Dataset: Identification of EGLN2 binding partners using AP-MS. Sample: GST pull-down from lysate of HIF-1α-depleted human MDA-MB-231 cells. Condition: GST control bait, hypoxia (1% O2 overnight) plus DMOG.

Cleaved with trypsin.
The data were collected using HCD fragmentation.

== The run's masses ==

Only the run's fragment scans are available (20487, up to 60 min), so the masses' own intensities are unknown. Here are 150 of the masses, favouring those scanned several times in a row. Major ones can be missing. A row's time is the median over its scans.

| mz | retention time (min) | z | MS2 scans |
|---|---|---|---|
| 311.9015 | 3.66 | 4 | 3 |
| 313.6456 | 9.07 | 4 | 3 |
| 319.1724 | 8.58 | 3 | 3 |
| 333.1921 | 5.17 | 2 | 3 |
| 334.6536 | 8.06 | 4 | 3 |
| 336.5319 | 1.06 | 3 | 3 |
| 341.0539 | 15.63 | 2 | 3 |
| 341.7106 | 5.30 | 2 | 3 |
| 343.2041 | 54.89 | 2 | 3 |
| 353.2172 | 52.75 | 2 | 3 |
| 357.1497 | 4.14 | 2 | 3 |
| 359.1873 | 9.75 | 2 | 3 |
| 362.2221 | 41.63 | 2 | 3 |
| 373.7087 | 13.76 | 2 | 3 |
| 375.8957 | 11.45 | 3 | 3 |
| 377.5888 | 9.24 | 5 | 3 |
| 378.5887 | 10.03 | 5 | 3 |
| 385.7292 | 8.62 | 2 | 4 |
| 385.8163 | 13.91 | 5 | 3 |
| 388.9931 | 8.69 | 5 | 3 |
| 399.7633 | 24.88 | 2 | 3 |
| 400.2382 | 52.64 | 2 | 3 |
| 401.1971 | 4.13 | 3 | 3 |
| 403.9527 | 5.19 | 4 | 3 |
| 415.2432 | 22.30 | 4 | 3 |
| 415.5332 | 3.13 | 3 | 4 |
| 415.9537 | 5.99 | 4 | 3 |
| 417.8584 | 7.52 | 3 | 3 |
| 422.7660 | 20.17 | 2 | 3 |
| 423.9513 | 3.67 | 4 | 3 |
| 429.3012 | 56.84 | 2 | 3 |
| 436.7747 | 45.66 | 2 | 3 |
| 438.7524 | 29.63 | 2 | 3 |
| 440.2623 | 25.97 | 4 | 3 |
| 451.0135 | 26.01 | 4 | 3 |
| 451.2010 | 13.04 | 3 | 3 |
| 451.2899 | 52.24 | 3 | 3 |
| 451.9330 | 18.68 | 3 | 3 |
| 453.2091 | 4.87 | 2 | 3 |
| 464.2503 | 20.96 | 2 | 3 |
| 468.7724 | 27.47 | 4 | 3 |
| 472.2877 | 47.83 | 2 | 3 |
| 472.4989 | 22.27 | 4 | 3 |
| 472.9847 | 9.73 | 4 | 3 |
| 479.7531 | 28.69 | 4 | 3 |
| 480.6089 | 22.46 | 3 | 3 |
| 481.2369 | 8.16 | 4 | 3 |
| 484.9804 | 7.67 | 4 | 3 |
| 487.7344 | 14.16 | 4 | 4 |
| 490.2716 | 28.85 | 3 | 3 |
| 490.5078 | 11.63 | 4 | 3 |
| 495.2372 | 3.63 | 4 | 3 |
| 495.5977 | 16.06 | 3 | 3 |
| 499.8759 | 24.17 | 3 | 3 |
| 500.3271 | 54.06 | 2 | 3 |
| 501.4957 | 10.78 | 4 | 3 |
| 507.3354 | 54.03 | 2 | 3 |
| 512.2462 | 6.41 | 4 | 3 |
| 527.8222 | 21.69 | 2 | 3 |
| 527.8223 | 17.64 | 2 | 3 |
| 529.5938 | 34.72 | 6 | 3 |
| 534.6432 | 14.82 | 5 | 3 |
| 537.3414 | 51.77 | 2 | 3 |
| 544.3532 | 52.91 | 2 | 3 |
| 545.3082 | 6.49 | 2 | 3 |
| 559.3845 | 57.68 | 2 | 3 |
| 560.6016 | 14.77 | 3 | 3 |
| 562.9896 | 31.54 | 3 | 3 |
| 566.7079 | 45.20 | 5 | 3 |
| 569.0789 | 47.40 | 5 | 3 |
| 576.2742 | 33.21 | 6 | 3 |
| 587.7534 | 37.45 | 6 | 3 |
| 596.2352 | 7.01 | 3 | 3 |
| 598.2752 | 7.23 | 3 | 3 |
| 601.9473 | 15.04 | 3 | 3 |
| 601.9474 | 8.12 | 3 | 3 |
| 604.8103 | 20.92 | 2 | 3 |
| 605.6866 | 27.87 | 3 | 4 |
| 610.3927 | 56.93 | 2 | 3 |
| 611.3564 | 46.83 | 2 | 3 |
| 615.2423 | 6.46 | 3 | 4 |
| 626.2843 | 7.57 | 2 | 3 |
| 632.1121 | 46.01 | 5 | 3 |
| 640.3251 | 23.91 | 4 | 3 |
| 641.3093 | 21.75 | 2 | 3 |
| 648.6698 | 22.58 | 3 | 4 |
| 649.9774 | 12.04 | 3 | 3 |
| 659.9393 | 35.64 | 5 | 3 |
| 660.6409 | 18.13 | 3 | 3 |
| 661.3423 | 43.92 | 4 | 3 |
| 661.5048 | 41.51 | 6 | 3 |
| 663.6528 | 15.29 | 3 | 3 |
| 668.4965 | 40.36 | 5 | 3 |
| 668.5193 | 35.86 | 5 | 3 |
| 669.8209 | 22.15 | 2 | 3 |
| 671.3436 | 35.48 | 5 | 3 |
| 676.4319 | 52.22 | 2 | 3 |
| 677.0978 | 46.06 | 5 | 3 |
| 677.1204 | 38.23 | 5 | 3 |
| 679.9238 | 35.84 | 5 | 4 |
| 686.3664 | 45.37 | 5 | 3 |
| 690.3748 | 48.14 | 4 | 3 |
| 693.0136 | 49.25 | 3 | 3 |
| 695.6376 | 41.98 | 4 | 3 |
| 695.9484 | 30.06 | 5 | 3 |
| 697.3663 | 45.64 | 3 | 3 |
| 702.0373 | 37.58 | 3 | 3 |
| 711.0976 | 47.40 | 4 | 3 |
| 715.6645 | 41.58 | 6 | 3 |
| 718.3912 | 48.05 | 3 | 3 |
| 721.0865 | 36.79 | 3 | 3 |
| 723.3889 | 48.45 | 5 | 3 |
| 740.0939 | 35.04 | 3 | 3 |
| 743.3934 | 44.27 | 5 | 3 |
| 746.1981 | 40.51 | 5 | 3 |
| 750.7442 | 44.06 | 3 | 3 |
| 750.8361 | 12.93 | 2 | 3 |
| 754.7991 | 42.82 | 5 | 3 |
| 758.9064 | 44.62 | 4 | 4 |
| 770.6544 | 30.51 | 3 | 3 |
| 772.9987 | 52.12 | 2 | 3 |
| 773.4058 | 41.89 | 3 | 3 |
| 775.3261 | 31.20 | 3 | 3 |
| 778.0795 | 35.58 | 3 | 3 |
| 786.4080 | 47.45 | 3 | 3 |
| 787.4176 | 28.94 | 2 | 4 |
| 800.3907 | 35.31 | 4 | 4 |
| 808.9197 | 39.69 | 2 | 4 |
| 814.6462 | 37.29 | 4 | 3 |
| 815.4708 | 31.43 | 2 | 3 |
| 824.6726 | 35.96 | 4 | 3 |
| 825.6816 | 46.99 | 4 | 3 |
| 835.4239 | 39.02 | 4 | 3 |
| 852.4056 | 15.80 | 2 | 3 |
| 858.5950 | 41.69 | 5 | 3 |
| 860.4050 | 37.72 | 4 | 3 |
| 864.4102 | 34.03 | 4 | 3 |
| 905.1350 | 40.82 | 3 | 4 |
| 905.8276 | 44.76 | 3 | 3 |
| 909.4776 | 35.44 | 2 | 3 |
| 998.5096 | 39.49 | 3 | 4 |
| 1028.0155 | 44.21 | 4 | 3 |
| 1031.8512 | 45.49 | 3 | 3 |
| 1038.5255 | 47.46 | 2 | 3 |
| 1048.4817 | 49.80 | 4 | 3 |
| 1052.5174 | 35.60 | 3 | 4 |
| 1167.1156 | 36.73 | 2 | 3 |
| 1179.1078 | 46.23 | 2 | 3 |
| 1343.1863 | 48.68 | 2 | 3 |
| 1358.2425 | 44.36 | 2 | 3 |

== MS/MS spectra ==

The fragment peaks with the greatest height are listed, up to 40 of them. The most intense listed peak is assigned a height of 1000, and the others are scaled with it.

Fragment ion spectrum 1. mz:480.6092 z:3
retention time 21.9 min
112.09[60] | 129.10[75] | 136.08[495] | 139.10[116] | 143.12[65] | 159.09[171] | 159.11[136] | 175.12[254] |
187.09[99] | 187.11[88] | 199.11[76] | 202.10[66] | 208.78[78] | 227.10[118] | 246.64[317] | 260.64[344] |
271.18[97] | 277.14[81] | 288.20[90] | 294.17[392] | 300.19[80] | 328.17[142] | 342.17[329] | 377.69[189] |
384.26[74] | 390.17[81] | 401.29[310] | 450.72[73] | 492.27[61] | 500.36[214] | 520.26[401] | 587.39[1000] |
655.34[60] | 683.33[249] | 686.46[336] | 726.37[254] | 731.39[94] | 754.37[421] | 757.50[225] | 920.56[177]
Fragment ions: {"175.12": "y1 +R", "288.20": "y2 +L", "401.29": "y3 +L", "500.36": "y4 +V", "587.39": "y5 +S", "686.46": "y6 +V", "757.50": "y7 +A", "920.56": "y8 +Y", "294.17": "b2 +RH", "520.26": "b4 +PE", "260.64": "b4 2+", "683.33": "b5 +Y", "342.17": "b5 2+", "754.37": "b6 +A", "377.69": "b6 2+", "271.18": "y2-NH3", "384.26": "y3-NH3", "277.14": "b2-NH3", "187.11": "b3-H2O 2+", "492.27": "a4", "655.34": "a5", "726.37": "a6", "199.11": "internal PE-CO", "227.10": "internal PE", "300.19": "internal SVL", "390.17": "internal PEY", "112.09": "imm. R-NH3", "136.08": "imm. Y"}
Best candidate: RHPEYAVSVLLR
Probability correct: 99%
Lower-ranked matches: none in contention

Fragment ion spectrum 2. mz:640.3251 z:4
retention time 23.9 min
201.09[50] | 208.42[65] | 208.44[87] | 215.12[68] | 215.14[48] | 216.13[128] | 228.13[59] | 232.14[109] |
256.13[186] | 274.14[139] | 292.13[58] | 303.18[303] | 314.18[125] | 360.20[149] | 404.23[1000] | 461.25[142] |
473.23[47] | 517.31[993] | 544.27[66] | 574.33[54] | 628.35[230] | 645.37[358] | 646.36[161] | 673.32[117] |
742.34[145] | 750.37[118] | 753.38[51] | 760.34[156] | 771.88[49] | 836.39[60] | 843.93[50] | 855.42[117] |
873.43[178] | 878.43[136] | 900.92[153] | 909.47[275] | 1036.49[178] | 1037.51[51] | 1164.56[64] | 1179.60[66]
Fragment ions: {"232.14": "y2 +GR", "303.18": "y3 +A", "404.23": "y4 +T", "517.31": "y5 +I", "645.37": "y6 +Q", "1179.60": "y10", "216.13": "b2 +SK", "544.27": "b5 +AE[+57.0215]A", "673.32": "b6 +E", "760.34": "b7 +S", "873.43": "b8 +L", "1036.49": "b9 +Y", "1164.56": "b10 +Q", "771.88": "b13 2+ +SKY", "836.39": "b14 2+ +E", "900.92": "b15 2+ +E", "215.12": "y2-NH3", "628.35": "y6-NH3", "314.18": "y6-H2O 2+", "753.38": "y13-NH3 2+", "742.34": "b7-H2O", "855.42": "b8-H2O", "201.09": "internal AE", "215.14": "internal IT", "292.13": "internal YQ"}
Best candidate: SKAE[+57.0215]AESLYQSKYEELQITAGR
Probability correct: 30%
Lower-ranked matches: [+57.0215]-SKAEAESLYQSKYEELQITAGR 20%; SK[+57.0215]AEAESLYQSKYEELQITAGR 15%
The fragments leave the site open.

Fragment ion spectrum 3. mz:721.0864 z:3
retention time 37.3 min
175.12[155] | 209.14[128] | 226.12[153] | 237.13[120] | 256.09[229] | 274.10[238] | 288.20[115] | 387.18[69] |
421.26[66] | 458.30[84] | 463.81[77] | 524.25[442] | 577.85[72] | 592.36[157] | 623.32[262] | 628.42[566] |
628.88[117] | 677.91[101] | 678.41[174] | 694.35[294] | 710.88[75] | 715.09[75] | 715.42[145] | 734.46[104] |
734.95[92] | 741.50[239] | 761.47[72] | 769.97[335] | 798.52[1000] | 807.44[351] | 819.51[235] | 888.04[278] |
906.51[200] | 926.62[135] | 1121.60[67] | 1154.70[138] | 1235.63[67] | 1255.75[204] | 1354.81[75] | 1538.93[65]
Fragment ions: {"175.12": "y1 +R", "458.30": "y4 +AIV", "628.42": "y6 +GL", "741.50": "y7 +I", "798.52": "y8 +G", "926.62": "y9 +K", "463.81": "y9 2+", "1154.70": "y12 +GGN", "577.85": "y12 2+", "1255.75": "y13 +T", "1354.81": "y14 +V", "677.91": "y14 2+", "734.46": "y15 2+ +L", "1538.93": "y16 +A", "769.97": "y16 2+", "819.51": "y17 2+ +V", "888.04": "y18 2+ +H", "274.10": "b3 +[+42.0106]-SSG", "387.18": "b4 +I", "524.25": "b5 +H", "623.32": "b6 +V", "694.35": "b7 +A", "807.44": "b8 +L", "906.51": "b9 +V", "1121.60": "b12 +TGG", "1235.63": "b13 +N", "710.88": "b15 2+ +KG", "761.47": "y16-NH3 2+", "256.09": "b3-H2O", "715.09": "p-H2O 3+", "715.42": "p-NH3 3+", "209.14": "internal HV-CO", "237.13": "internal HV", "421.26": "internal IHVA"}
Best candidate: [+42.0106]-SSGIHVALVTGGNKGIGLAIVR
Probability correct: 99%
Lower-ranked matches: none in contention

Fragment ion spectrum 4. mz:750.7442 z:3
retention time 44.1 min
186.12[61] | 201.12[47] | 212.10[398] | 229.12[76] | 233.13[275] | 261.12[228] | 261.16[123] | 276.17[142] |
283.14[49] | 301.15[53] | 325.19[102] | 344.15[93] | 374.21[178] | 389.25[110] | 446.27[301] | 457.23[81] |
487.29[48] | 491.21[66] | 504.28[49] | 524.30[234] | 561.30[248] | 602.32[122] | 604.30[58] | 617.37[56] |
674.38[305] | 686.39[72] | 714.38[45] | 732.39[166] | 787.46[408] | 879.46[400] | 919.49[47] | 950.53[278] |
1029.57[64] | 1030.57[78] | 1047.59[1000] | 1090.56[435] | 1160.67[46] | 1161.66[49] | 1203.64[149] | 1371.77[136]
Fragment ions: {"261.16": "y2 +NK", "446.27": "y4 +GK", "561.30": "y5 +D", "674.38": "y6 +L", "787.46": "y7 +L", "950.53": "y8 +Y", "1047.59": "y9 +P", "524.30": "y9 2+", "1160.67": "y10 +L", "1371.77": "y12 +PN", "686.39": "y12 2+", "276.17": "b2 +FK", "389.25": "b3 +L", "504.28": "b4 +D", "617.37": "b5 +L", "732.39": "b6 +D", "879.46": "b7 +F", "1090.56": "b9 +PN", "1203.64": "b10 +L", "602.32": "b10 2+", "1029.57": "y9-H2O", "186.12": "b3-H2O 2+", "714.38": "b6-H2O", "201.12": "internal LD-CO", "212.10": "internal PN", "229.12": "internal LD", "233.13": "internal PY-CO", "261.12": "internal PY", "301.15": "internal DGK", "325.19": "internal PNL", "344.15": "internal DLD", "374.21": "internal LPY", "457.23": "internal LDLD", "487.29": "internal LPYL", "1030.57": "y9-H2O M+1"}
Best candidate: FKLDLDFPNLPYLLDGKNK
Probability correct: 99%
Lower-ranked matches: none in contention

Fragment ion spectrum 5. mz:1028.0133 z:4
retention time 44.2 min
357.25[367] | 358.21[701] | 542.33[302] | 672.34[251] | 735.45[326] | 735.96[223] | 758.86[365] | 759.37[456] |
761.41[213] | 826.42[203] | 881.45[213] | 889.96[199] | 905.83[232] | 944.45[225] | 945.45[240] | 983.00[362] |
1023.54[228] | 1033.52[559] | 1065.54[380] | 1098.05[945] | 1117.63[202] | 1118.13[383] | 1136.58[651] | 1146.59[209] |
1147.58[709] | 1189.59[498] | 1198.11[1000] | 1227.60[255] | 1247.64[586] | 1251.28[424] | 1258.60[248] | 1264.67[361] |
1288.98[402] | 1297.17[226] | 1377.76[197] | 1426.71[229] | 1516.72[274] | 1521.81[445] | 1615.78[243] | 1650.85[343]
Fragment ions: {"357.25": "y3 +LPK", "542.33": "y5 +GQ", "1065.54": "y9", "1136.58": "y10 +A", "1264.67": "y11 +K", "1377.76": "y12 +L", "1521.81": "y14 +GS", "761.41": "y14 2+", "1650.85": "y15 +E", "889.96": "y16 2+ +Q", "983.00": "y17 2+ +W", "1033.52": "y18 2+ +T", "1098.05": "y19 2+ +E", "1147.58": "y20 2+ +V", "1198.11": "y21 2+ +T", "1247.64": "y22 2+ +V", "1297.17": "y23 2+ +V", "1146.59": "y30 3+", "1227.60": "y32 3+ +DQ", "1251.28": "y33 3+ +A", "1288.98": "y34 3+ +L", "358.21": "b3 +MLL", "672.34": "b6 +ADQ", "944.45": "b9 +GQS", "1516.72": "b13", "758.86": "b13 2+", "1615.78": "b14 +V", "881.45": "y16-NH3 2+", "1189.59": "y21-NH3 2+", "759.37": "b13 2+ M+1", "945.45": "b9 M+1"}
Best candidate: MLLADQGQSWKEEVVTVETWQEGSLKASC[+57.0215]LYGQLPK
Probability correct: 99%
Lower-ranked matches: none in contention

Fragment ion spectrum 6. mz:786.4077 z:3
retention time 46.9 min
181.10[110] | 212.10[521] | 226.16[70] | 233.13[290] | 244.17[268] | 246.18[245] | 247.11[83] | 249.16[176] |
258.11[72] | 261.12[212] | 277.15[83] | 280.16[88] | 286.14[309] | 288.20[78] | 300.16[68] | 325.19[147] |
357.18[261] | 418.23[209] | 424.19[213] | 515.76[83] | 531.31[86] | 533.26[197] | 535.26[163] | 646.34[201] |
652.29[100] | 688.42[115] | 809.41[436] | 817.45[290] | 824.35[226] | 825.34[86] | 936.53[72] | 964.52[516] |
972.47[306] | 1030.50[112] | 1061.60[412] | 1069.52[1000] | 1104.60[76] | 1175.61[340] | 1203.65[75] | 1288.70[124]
Fragment ions: {"246.18": "y2 +VK", "418.23": "y4 +GD", "533.26": "y5 +D", "646.34": "y6 +I", "809.41": "y7 +Y", "972.47": "y8 +Y", "1069.52": "y9 +P", "535.26": "y9 2+", "817.45": "b7", "964.52": "b8 +F", "1175.61": "b10 +PN", "1288.70": "b11 +L", "936.53": "a8", "212.10": "internal PN", "233.13": "internal PY-CO", "249.16": "internal YI-CO", "261.12": "internal PY", "277.15": "internal YI", "286.14": "internal IDG", "300.16": "internal ELG", "325.19": "internal PNL", "424.19": "internal PYY", "652.29": "internal PYYID"}
Best candidate: KFELGLEFPNLPYYIDGDVK
Probability correct: 99%
Lower-ranked matches: none in contention

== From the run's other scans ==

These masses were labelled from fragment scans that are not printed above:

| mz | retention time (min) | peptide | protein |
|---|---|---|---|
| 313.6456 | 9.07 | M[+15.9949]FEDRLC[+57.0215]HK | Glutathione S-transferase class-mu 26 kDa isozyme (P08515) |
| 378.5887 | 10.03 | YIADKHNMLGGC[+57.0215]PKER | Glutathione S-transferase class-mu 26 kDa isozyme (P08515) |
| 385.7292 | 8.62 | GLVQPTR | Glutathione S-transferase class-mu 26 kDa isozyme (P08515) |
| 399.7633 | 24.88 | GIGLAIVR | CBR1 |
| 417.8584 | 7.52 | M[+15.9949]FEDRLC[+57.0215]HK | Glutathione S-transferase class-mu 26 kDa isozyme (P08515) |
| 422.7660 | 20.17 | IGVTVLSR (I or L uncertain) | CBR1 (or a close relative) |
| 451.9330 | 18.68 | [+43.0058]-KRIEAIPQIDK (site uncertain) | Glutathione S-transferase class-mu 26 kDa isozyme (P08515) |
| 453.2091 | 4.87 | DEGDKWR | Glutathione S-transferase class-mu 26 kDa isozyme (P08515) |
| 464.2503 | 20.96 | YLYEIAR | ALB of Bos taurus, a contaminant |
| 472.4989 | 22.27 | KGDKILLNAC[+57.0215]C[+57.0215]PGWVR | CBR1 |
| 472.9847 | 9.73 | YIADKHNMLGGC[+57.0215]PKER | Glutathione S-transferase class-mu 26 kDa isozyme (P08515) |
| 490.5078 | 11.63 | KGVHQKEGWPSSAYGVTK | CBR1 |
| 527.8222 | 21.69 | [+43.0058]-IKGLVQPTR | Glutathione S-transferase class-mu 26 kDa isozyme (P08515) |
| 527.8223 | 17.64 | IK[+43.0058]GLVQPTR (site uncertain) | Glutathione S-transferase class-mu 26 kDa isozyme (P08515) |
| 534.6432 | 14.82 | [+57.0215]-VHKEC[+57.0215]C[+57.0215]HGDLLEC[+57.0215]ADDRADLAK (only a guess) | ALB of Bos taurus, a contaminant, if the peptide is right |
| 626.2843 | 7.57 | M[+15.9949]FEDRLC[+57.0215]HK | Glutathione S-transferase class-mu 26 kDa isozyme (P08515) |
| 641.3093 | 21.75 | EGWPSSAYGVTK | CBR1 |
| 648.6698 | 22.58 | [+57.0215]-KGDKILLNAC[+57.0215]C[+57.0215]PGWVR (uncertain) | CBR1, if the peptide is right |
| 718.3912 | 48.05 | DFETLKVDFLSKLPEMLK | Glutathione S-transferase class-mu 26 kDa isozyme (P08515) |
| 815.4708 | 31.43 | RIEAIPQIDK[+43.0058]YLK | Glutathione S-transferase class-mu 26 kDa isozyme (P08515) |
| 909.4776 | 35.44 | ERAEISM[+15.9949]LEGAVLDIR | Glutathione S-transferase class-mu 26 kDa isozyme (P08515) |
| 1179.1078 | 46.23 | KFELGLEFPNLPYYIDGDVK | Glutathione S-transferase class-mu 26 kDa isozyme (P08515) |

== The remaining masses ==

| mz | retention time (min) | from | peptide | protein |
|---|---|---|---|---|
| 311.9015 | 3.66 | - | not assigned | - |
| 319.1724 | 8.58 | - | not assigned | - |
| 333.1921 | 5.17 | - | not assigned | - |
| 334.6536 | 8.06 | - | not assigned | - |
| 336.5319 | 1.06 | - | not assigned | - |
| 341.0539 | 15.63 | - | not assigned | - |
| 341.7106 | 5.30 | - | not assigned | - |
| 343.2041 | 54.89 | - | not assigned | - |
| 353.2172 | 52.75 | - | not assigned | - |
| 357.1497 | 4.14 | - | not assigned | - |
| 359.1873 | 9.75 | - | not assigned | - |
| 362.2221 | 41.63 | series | probably a PEG-type polymer or detergent, in a series with steps of C2H4O | - |
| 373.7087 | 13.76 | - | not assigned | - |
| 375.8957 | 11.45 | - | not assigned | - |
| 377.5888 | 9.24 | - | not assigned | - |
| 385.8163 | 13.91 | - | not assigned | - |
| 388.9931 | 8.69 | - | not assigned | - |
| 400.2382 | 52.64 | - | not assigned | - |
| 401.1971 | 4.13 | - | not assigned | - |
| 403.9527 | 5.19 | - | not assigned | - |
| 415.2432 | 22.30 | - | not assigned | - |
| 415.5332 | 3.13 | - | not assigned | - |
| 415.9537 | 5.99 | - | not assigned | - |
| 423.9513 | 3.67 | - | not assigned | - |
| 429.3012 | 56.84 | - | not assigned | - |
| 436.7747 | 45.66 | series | probably a PEG-type polymer or detergent, in a series with steps of C2H4O | - |
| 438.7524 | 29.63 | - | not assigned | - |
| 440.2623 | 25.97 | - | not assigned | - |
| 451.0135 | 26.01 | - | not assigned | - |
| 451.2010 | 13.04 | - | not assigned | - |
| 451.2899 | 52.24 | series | probably a PEG-type polymer or detergent, in a series with steps of C2H4O | - |
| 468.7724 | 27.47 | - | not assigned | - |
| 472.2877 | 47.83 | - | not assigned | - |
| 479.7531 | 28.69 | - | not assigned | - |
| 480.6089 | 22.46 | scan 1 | RHPEYAVSVLLR | ALB of Bos taurus, a contaminant |
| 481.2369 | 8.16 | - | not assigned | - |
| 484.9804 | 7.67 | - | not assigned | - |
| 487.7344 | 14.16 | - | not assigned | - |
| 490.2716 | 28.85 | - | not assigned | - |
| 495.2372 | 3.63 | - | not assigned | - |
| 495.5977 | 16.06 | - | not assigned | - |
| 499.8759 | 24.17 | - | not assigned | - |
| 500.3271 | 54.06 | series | probably a PEG-type polymer or detergent, in a series with steps of C2H4O | - |
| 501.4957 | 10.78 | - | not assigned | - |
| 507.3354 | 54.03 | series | probably a PEG-type polymer or detergent, in a series with steps of C2H4O | - |
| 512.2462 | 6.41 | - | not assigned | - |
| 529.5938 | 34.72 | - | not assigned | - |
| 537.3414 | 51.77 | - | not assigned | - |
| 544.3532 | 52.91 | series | probably a PEG-type polymer or detergent, in a series with steps of C2H4O | - |
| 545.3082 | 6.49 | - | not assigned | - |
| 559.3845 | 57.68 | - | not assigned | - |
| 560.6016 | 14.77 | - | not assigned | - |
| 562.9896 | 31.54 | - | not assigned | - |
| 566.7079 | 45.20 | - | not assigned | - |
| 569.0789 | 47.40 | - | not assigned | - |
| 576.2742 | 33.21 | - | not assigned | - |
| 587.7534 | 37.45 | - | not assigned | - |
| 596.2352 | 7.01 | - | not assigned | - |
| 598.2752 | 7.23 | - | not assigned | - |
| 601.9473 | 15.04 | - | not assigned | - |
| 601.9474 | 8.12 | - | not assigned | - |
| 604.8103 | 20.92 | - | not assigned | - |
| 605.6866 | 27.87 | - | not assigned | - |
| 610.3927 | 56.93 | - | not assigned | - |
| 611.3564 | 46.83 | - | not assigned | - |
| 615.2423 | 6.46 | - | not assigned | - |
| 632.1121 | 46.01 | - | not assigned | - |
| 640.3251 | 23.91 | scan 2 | SKAE[+57.0215]AESLYQSKYEELQITAGR (only a guess) | KRT1 (or a close relative), a contaminant, if the peptide is right |
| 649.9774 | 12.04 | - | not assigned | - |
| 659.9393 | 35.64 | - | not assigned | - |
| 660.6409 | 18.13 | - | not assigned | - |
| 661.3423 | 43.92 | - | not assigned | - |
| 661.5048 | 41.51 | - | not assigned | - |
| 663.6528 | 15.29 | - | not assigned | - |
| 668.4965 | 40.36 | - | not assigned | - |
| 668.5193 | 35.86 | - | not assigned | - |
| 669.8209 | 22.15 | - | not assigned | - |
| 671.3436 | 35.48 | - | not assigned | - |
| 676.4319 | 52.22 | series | probably a PEG-type polymer or detergent, in a series with steps of C2H4O | - |
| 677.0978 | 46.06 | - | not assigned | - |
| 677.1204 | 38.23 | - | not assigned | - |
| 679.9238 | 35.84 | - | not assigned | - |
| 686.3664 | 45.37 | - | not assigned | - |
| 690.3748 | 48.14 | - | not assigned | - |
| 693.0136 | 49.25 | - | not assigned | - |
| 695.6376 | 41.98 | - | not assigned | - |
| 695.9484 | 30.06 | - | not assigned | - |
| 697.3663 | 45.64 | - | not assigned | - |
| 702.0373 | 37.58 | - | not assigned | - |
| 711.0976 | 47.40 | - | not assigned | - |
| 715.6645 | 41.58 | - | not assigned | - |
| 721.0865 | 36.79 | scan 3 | [+42.0106]-SSGIHVALVTGGNKGIGLAIVR | CBR1 |
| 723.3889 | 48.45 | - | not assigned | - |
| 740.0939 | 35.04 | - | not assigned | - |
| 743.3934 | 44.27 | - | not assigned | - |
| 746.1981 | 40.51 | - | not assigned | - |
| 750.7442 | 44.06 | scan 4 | FKLDLDFPNLPYLLDGKNK | GSTM3 |
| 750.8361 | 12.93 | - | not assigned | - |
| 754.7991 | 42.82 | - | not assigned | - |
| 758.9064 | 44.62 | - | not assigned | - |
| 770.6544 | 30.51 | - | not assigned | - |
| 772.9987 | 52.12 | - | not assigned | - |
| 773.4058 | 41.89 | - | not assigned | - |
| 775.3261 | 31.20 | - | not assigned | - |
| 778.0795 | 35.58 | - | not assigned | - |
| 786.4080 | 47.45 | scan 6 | KFELGLEFPNLPYYIDGDVK | Glutathione S-transferase class-mu 26 kDa isozyme (P08515) |
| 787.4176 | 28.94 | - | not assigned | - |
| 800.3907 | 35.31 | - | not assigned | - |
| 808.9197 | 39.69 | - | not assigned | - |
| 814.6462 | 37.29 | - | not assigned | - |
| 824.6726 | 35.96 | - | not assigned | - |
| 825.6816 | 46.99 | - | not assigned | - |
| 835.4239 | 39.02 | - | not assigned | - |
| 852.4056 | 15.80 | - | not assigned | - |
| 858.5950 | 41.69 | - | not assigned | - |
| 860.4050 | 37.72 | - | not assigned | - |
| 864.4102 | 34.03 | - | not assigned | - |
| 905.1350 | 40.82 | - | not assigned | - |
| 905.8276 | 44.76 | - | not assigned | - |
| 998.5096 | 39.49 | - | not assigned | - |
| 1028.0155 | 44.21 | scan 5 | MLLADQGQSWKEEVVTVETWQEGSLKASC[+57.0215]LYGQLPK | GSTP1 |
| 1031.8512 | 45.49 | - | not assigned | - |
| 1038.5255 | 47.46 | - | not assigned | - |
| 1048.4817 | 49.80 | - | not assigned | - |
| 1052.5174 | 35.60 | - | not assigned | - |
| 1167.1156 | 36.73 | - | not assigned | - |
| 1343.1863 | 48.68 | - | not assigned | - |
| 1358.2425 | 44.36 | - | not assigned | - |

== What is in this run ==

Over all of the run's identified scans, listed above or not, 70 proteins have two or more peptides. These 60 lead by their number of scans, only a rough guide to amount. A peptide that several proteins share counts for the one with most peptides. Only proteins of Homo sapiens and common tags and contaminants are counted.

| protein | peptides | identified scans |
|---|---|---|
| Glutathione S-transferase class-mu 26 kDa isozyme (P08515, Schistosoma japonicum) | 76 | 700 |
| Carbonyl reductase [NADPH] 1 (CBR1, P16152) | 56 | 243 |
| Albumin (ALB, P02769, Bos taurus), a common contaminant | 84 | 224 |
| Glutathione S-transferase P (GSTP1, P09211) | 36 | 171 |
| Glutathione S-transferase Mu 3 (GSTM3, P21266) | 36 | 116 |
| Keratin, type II cytoskeletal 1 (KRT1, P04264), a common contaminant | 47 | 103 |
| Elongation factor 1-gamma (EEF1G, P26641) | 30 | 58 |
| Keratin, type I cytoskeletal 9 (KRT9, P35527), a common contaminant | 28 | 55 |
| Keratin, type I cytoskeletal 10 (KRT10, P13645), a common contaminant | 31 | 53 |
| Keratin, type II cytoskeletal 2 epidermal (KRT2, P35908), a common contaminant | 36 | 46 |
| Glutathione S-transferase Mu 4 (GSTM4, Q03013) | 21 | 41 |
| Keratin, type II cytoskeletal 6A (KRT6A, P02538), a common contaminant | 24 | 34 |
| Keratin, type I cytoskeletal 16 (KRT16, P08779), a common contaminant | 23 | 32 |
| Trypsin (P00761, Sus scrofa), a common contaminant | 8 | 30 |
| Annexin A2 (ANXA2, P07355) | 19 | 24 |
| Elongation factor 1-beta (EEF1B2, P24534) | 9 | 21 |
| Glutathione S-transferase Mu 2 (GSTM2, P28161) | 10 | 18 |
| Vimentin (VIM, P08670) | 15 | 17 |
| Keratin, type II cytoskeletal 5 (KRT5, P13647), a common contaminant | 12 | 15 |
| Elongation factor 1-alpha 1 (EEF1A1, P68104) (or a close relative) | 12 | 14 |
| Glutathione S-transferase Mu 1 (GSTM1, P09488) | 8 | 12 |
| Keratin, type I cytoskeletal 14 (KRT14, P02533), a common contaminant | 7 | 12 |
| Myosin-9 (MYH9, P35579) | 9 | 10 |
| Peroxiredoxin-1 (PRDX1, Q06830) | 6 | 10 |
| Small ribosomal subunit protein eS19 (RPS19, P39019) | 7 | 9 |
| Desmoplakin (DSP, P15924) | 7 | 8 |
| Actin, cytoplasmic 1 (ACTB, P60709) (or a close relative) | 7 | 7 |
| Peptidyl-prolyl cis-trans isomerase A (PPIA, P62937) | 6 | 7 |
| Methyltransferase-like 26 (METTL26, Q96S19) | 5 | 7 |
| Small ribosomal subunit protein uS13 (RPS18, P62269) | 6 | 6 |
| Keratinocyte proline-rich protein (KPRP, Q5T749), a common contaminant | 6 | 6 |
| Keratin, type II cytoskeletal 6B (KRT6B, P04259), a common contaminant | 5 | 6 |
| THO complex subunit 4 (ALYREF, Q86V81) | 4 | 6 |
| Glyceraldehyde-3-phosphate dehydrogenase (GAPDH, P04406) | 5 | 5 |
| Nucleophosmin (NPM1, P06748) | 5 | 5 |
| Small ribosomal subunit protein uS10 (RPS20, P60866) | 5 | 5 |
| Transthyretin (TTR, O46375, Bos taurus), a common contaminant | 5 | 5 |
| Enhancer of rudimentary homolog (ERH, P84090) | 4 | 5 |
| DNA damage-binding protein 1 (DDB1, Q16531) | 4 | 4 |
| Small ribosomal subunit protein eS10 (RPS10, P46783) | 4 | 4 |
| Desmoglein-1 (DSG1, Q02413), a common contaminant | 4 | 4 |
| Small ribosomal subunit protein uS7 (RPS5, P46782) | 3 | 4 |
| Keratin, type I cytoskeletal 17 (KRT17, Q04695), a common contaminant | 3 | 4 |
| Coronin-1C (CORO1C, Q9ULV4) | 3 | 3 |
| Histone H3.3 (H3-3A, P84243) (or a close relative) | 3 | 3 |
| Cofilin-1 (CFL1, P23528) | 3 | 3 |
| Keratin, type II cytoskeletal 6C (KRT6C, P48668) (or a close relative), a common contaminant | 3 | 3 |
| Small ribosomal subunit protein uS14 (RPS29, P62273) | 3 | 3 |
| DDB1- and CUL4-associated factor 11 (DCAF11, Q8TEB1) | 3 | 3 |
| SERPINE1 mRNA-binding protein 1 (SERBP1, Q8NC51) | 3 | 3 |
| Large ribosomal subunit protein uL5 (RPL11, P62913) | 3 | 3 |
| Splicing factor, proline- and glutamine-rich (SFPQ, P23246) | 3 | 3 |
| Histone H4 (H4C1, P62805) | 2 | 3 |
| GrpE protein homolog 1, mitochondrial (GRPEL1, Q9HAV7) | 2 | 2 |
| Polymerase delta-interacting protein 3 (POLDIP3, Q9BY77) | 2 | 2 |
| Large ribosomal subunit protein eL6 (RPL6, Q02878) | 2 | 2 |
| Small ribosomal subunit protein eS25 (RPS25, P62851) | 2 | 2 |
| Thyroid hormone receptor-associated protein 3 (THRAP3, Q9Y2W1) | 2 | 2 |
| Junction plakoglobin (JUP, P14923) | 2 | 2 |
| Heat shock protein HSP 90-beta (HSP90AB1, P08238) | 2 | 2 |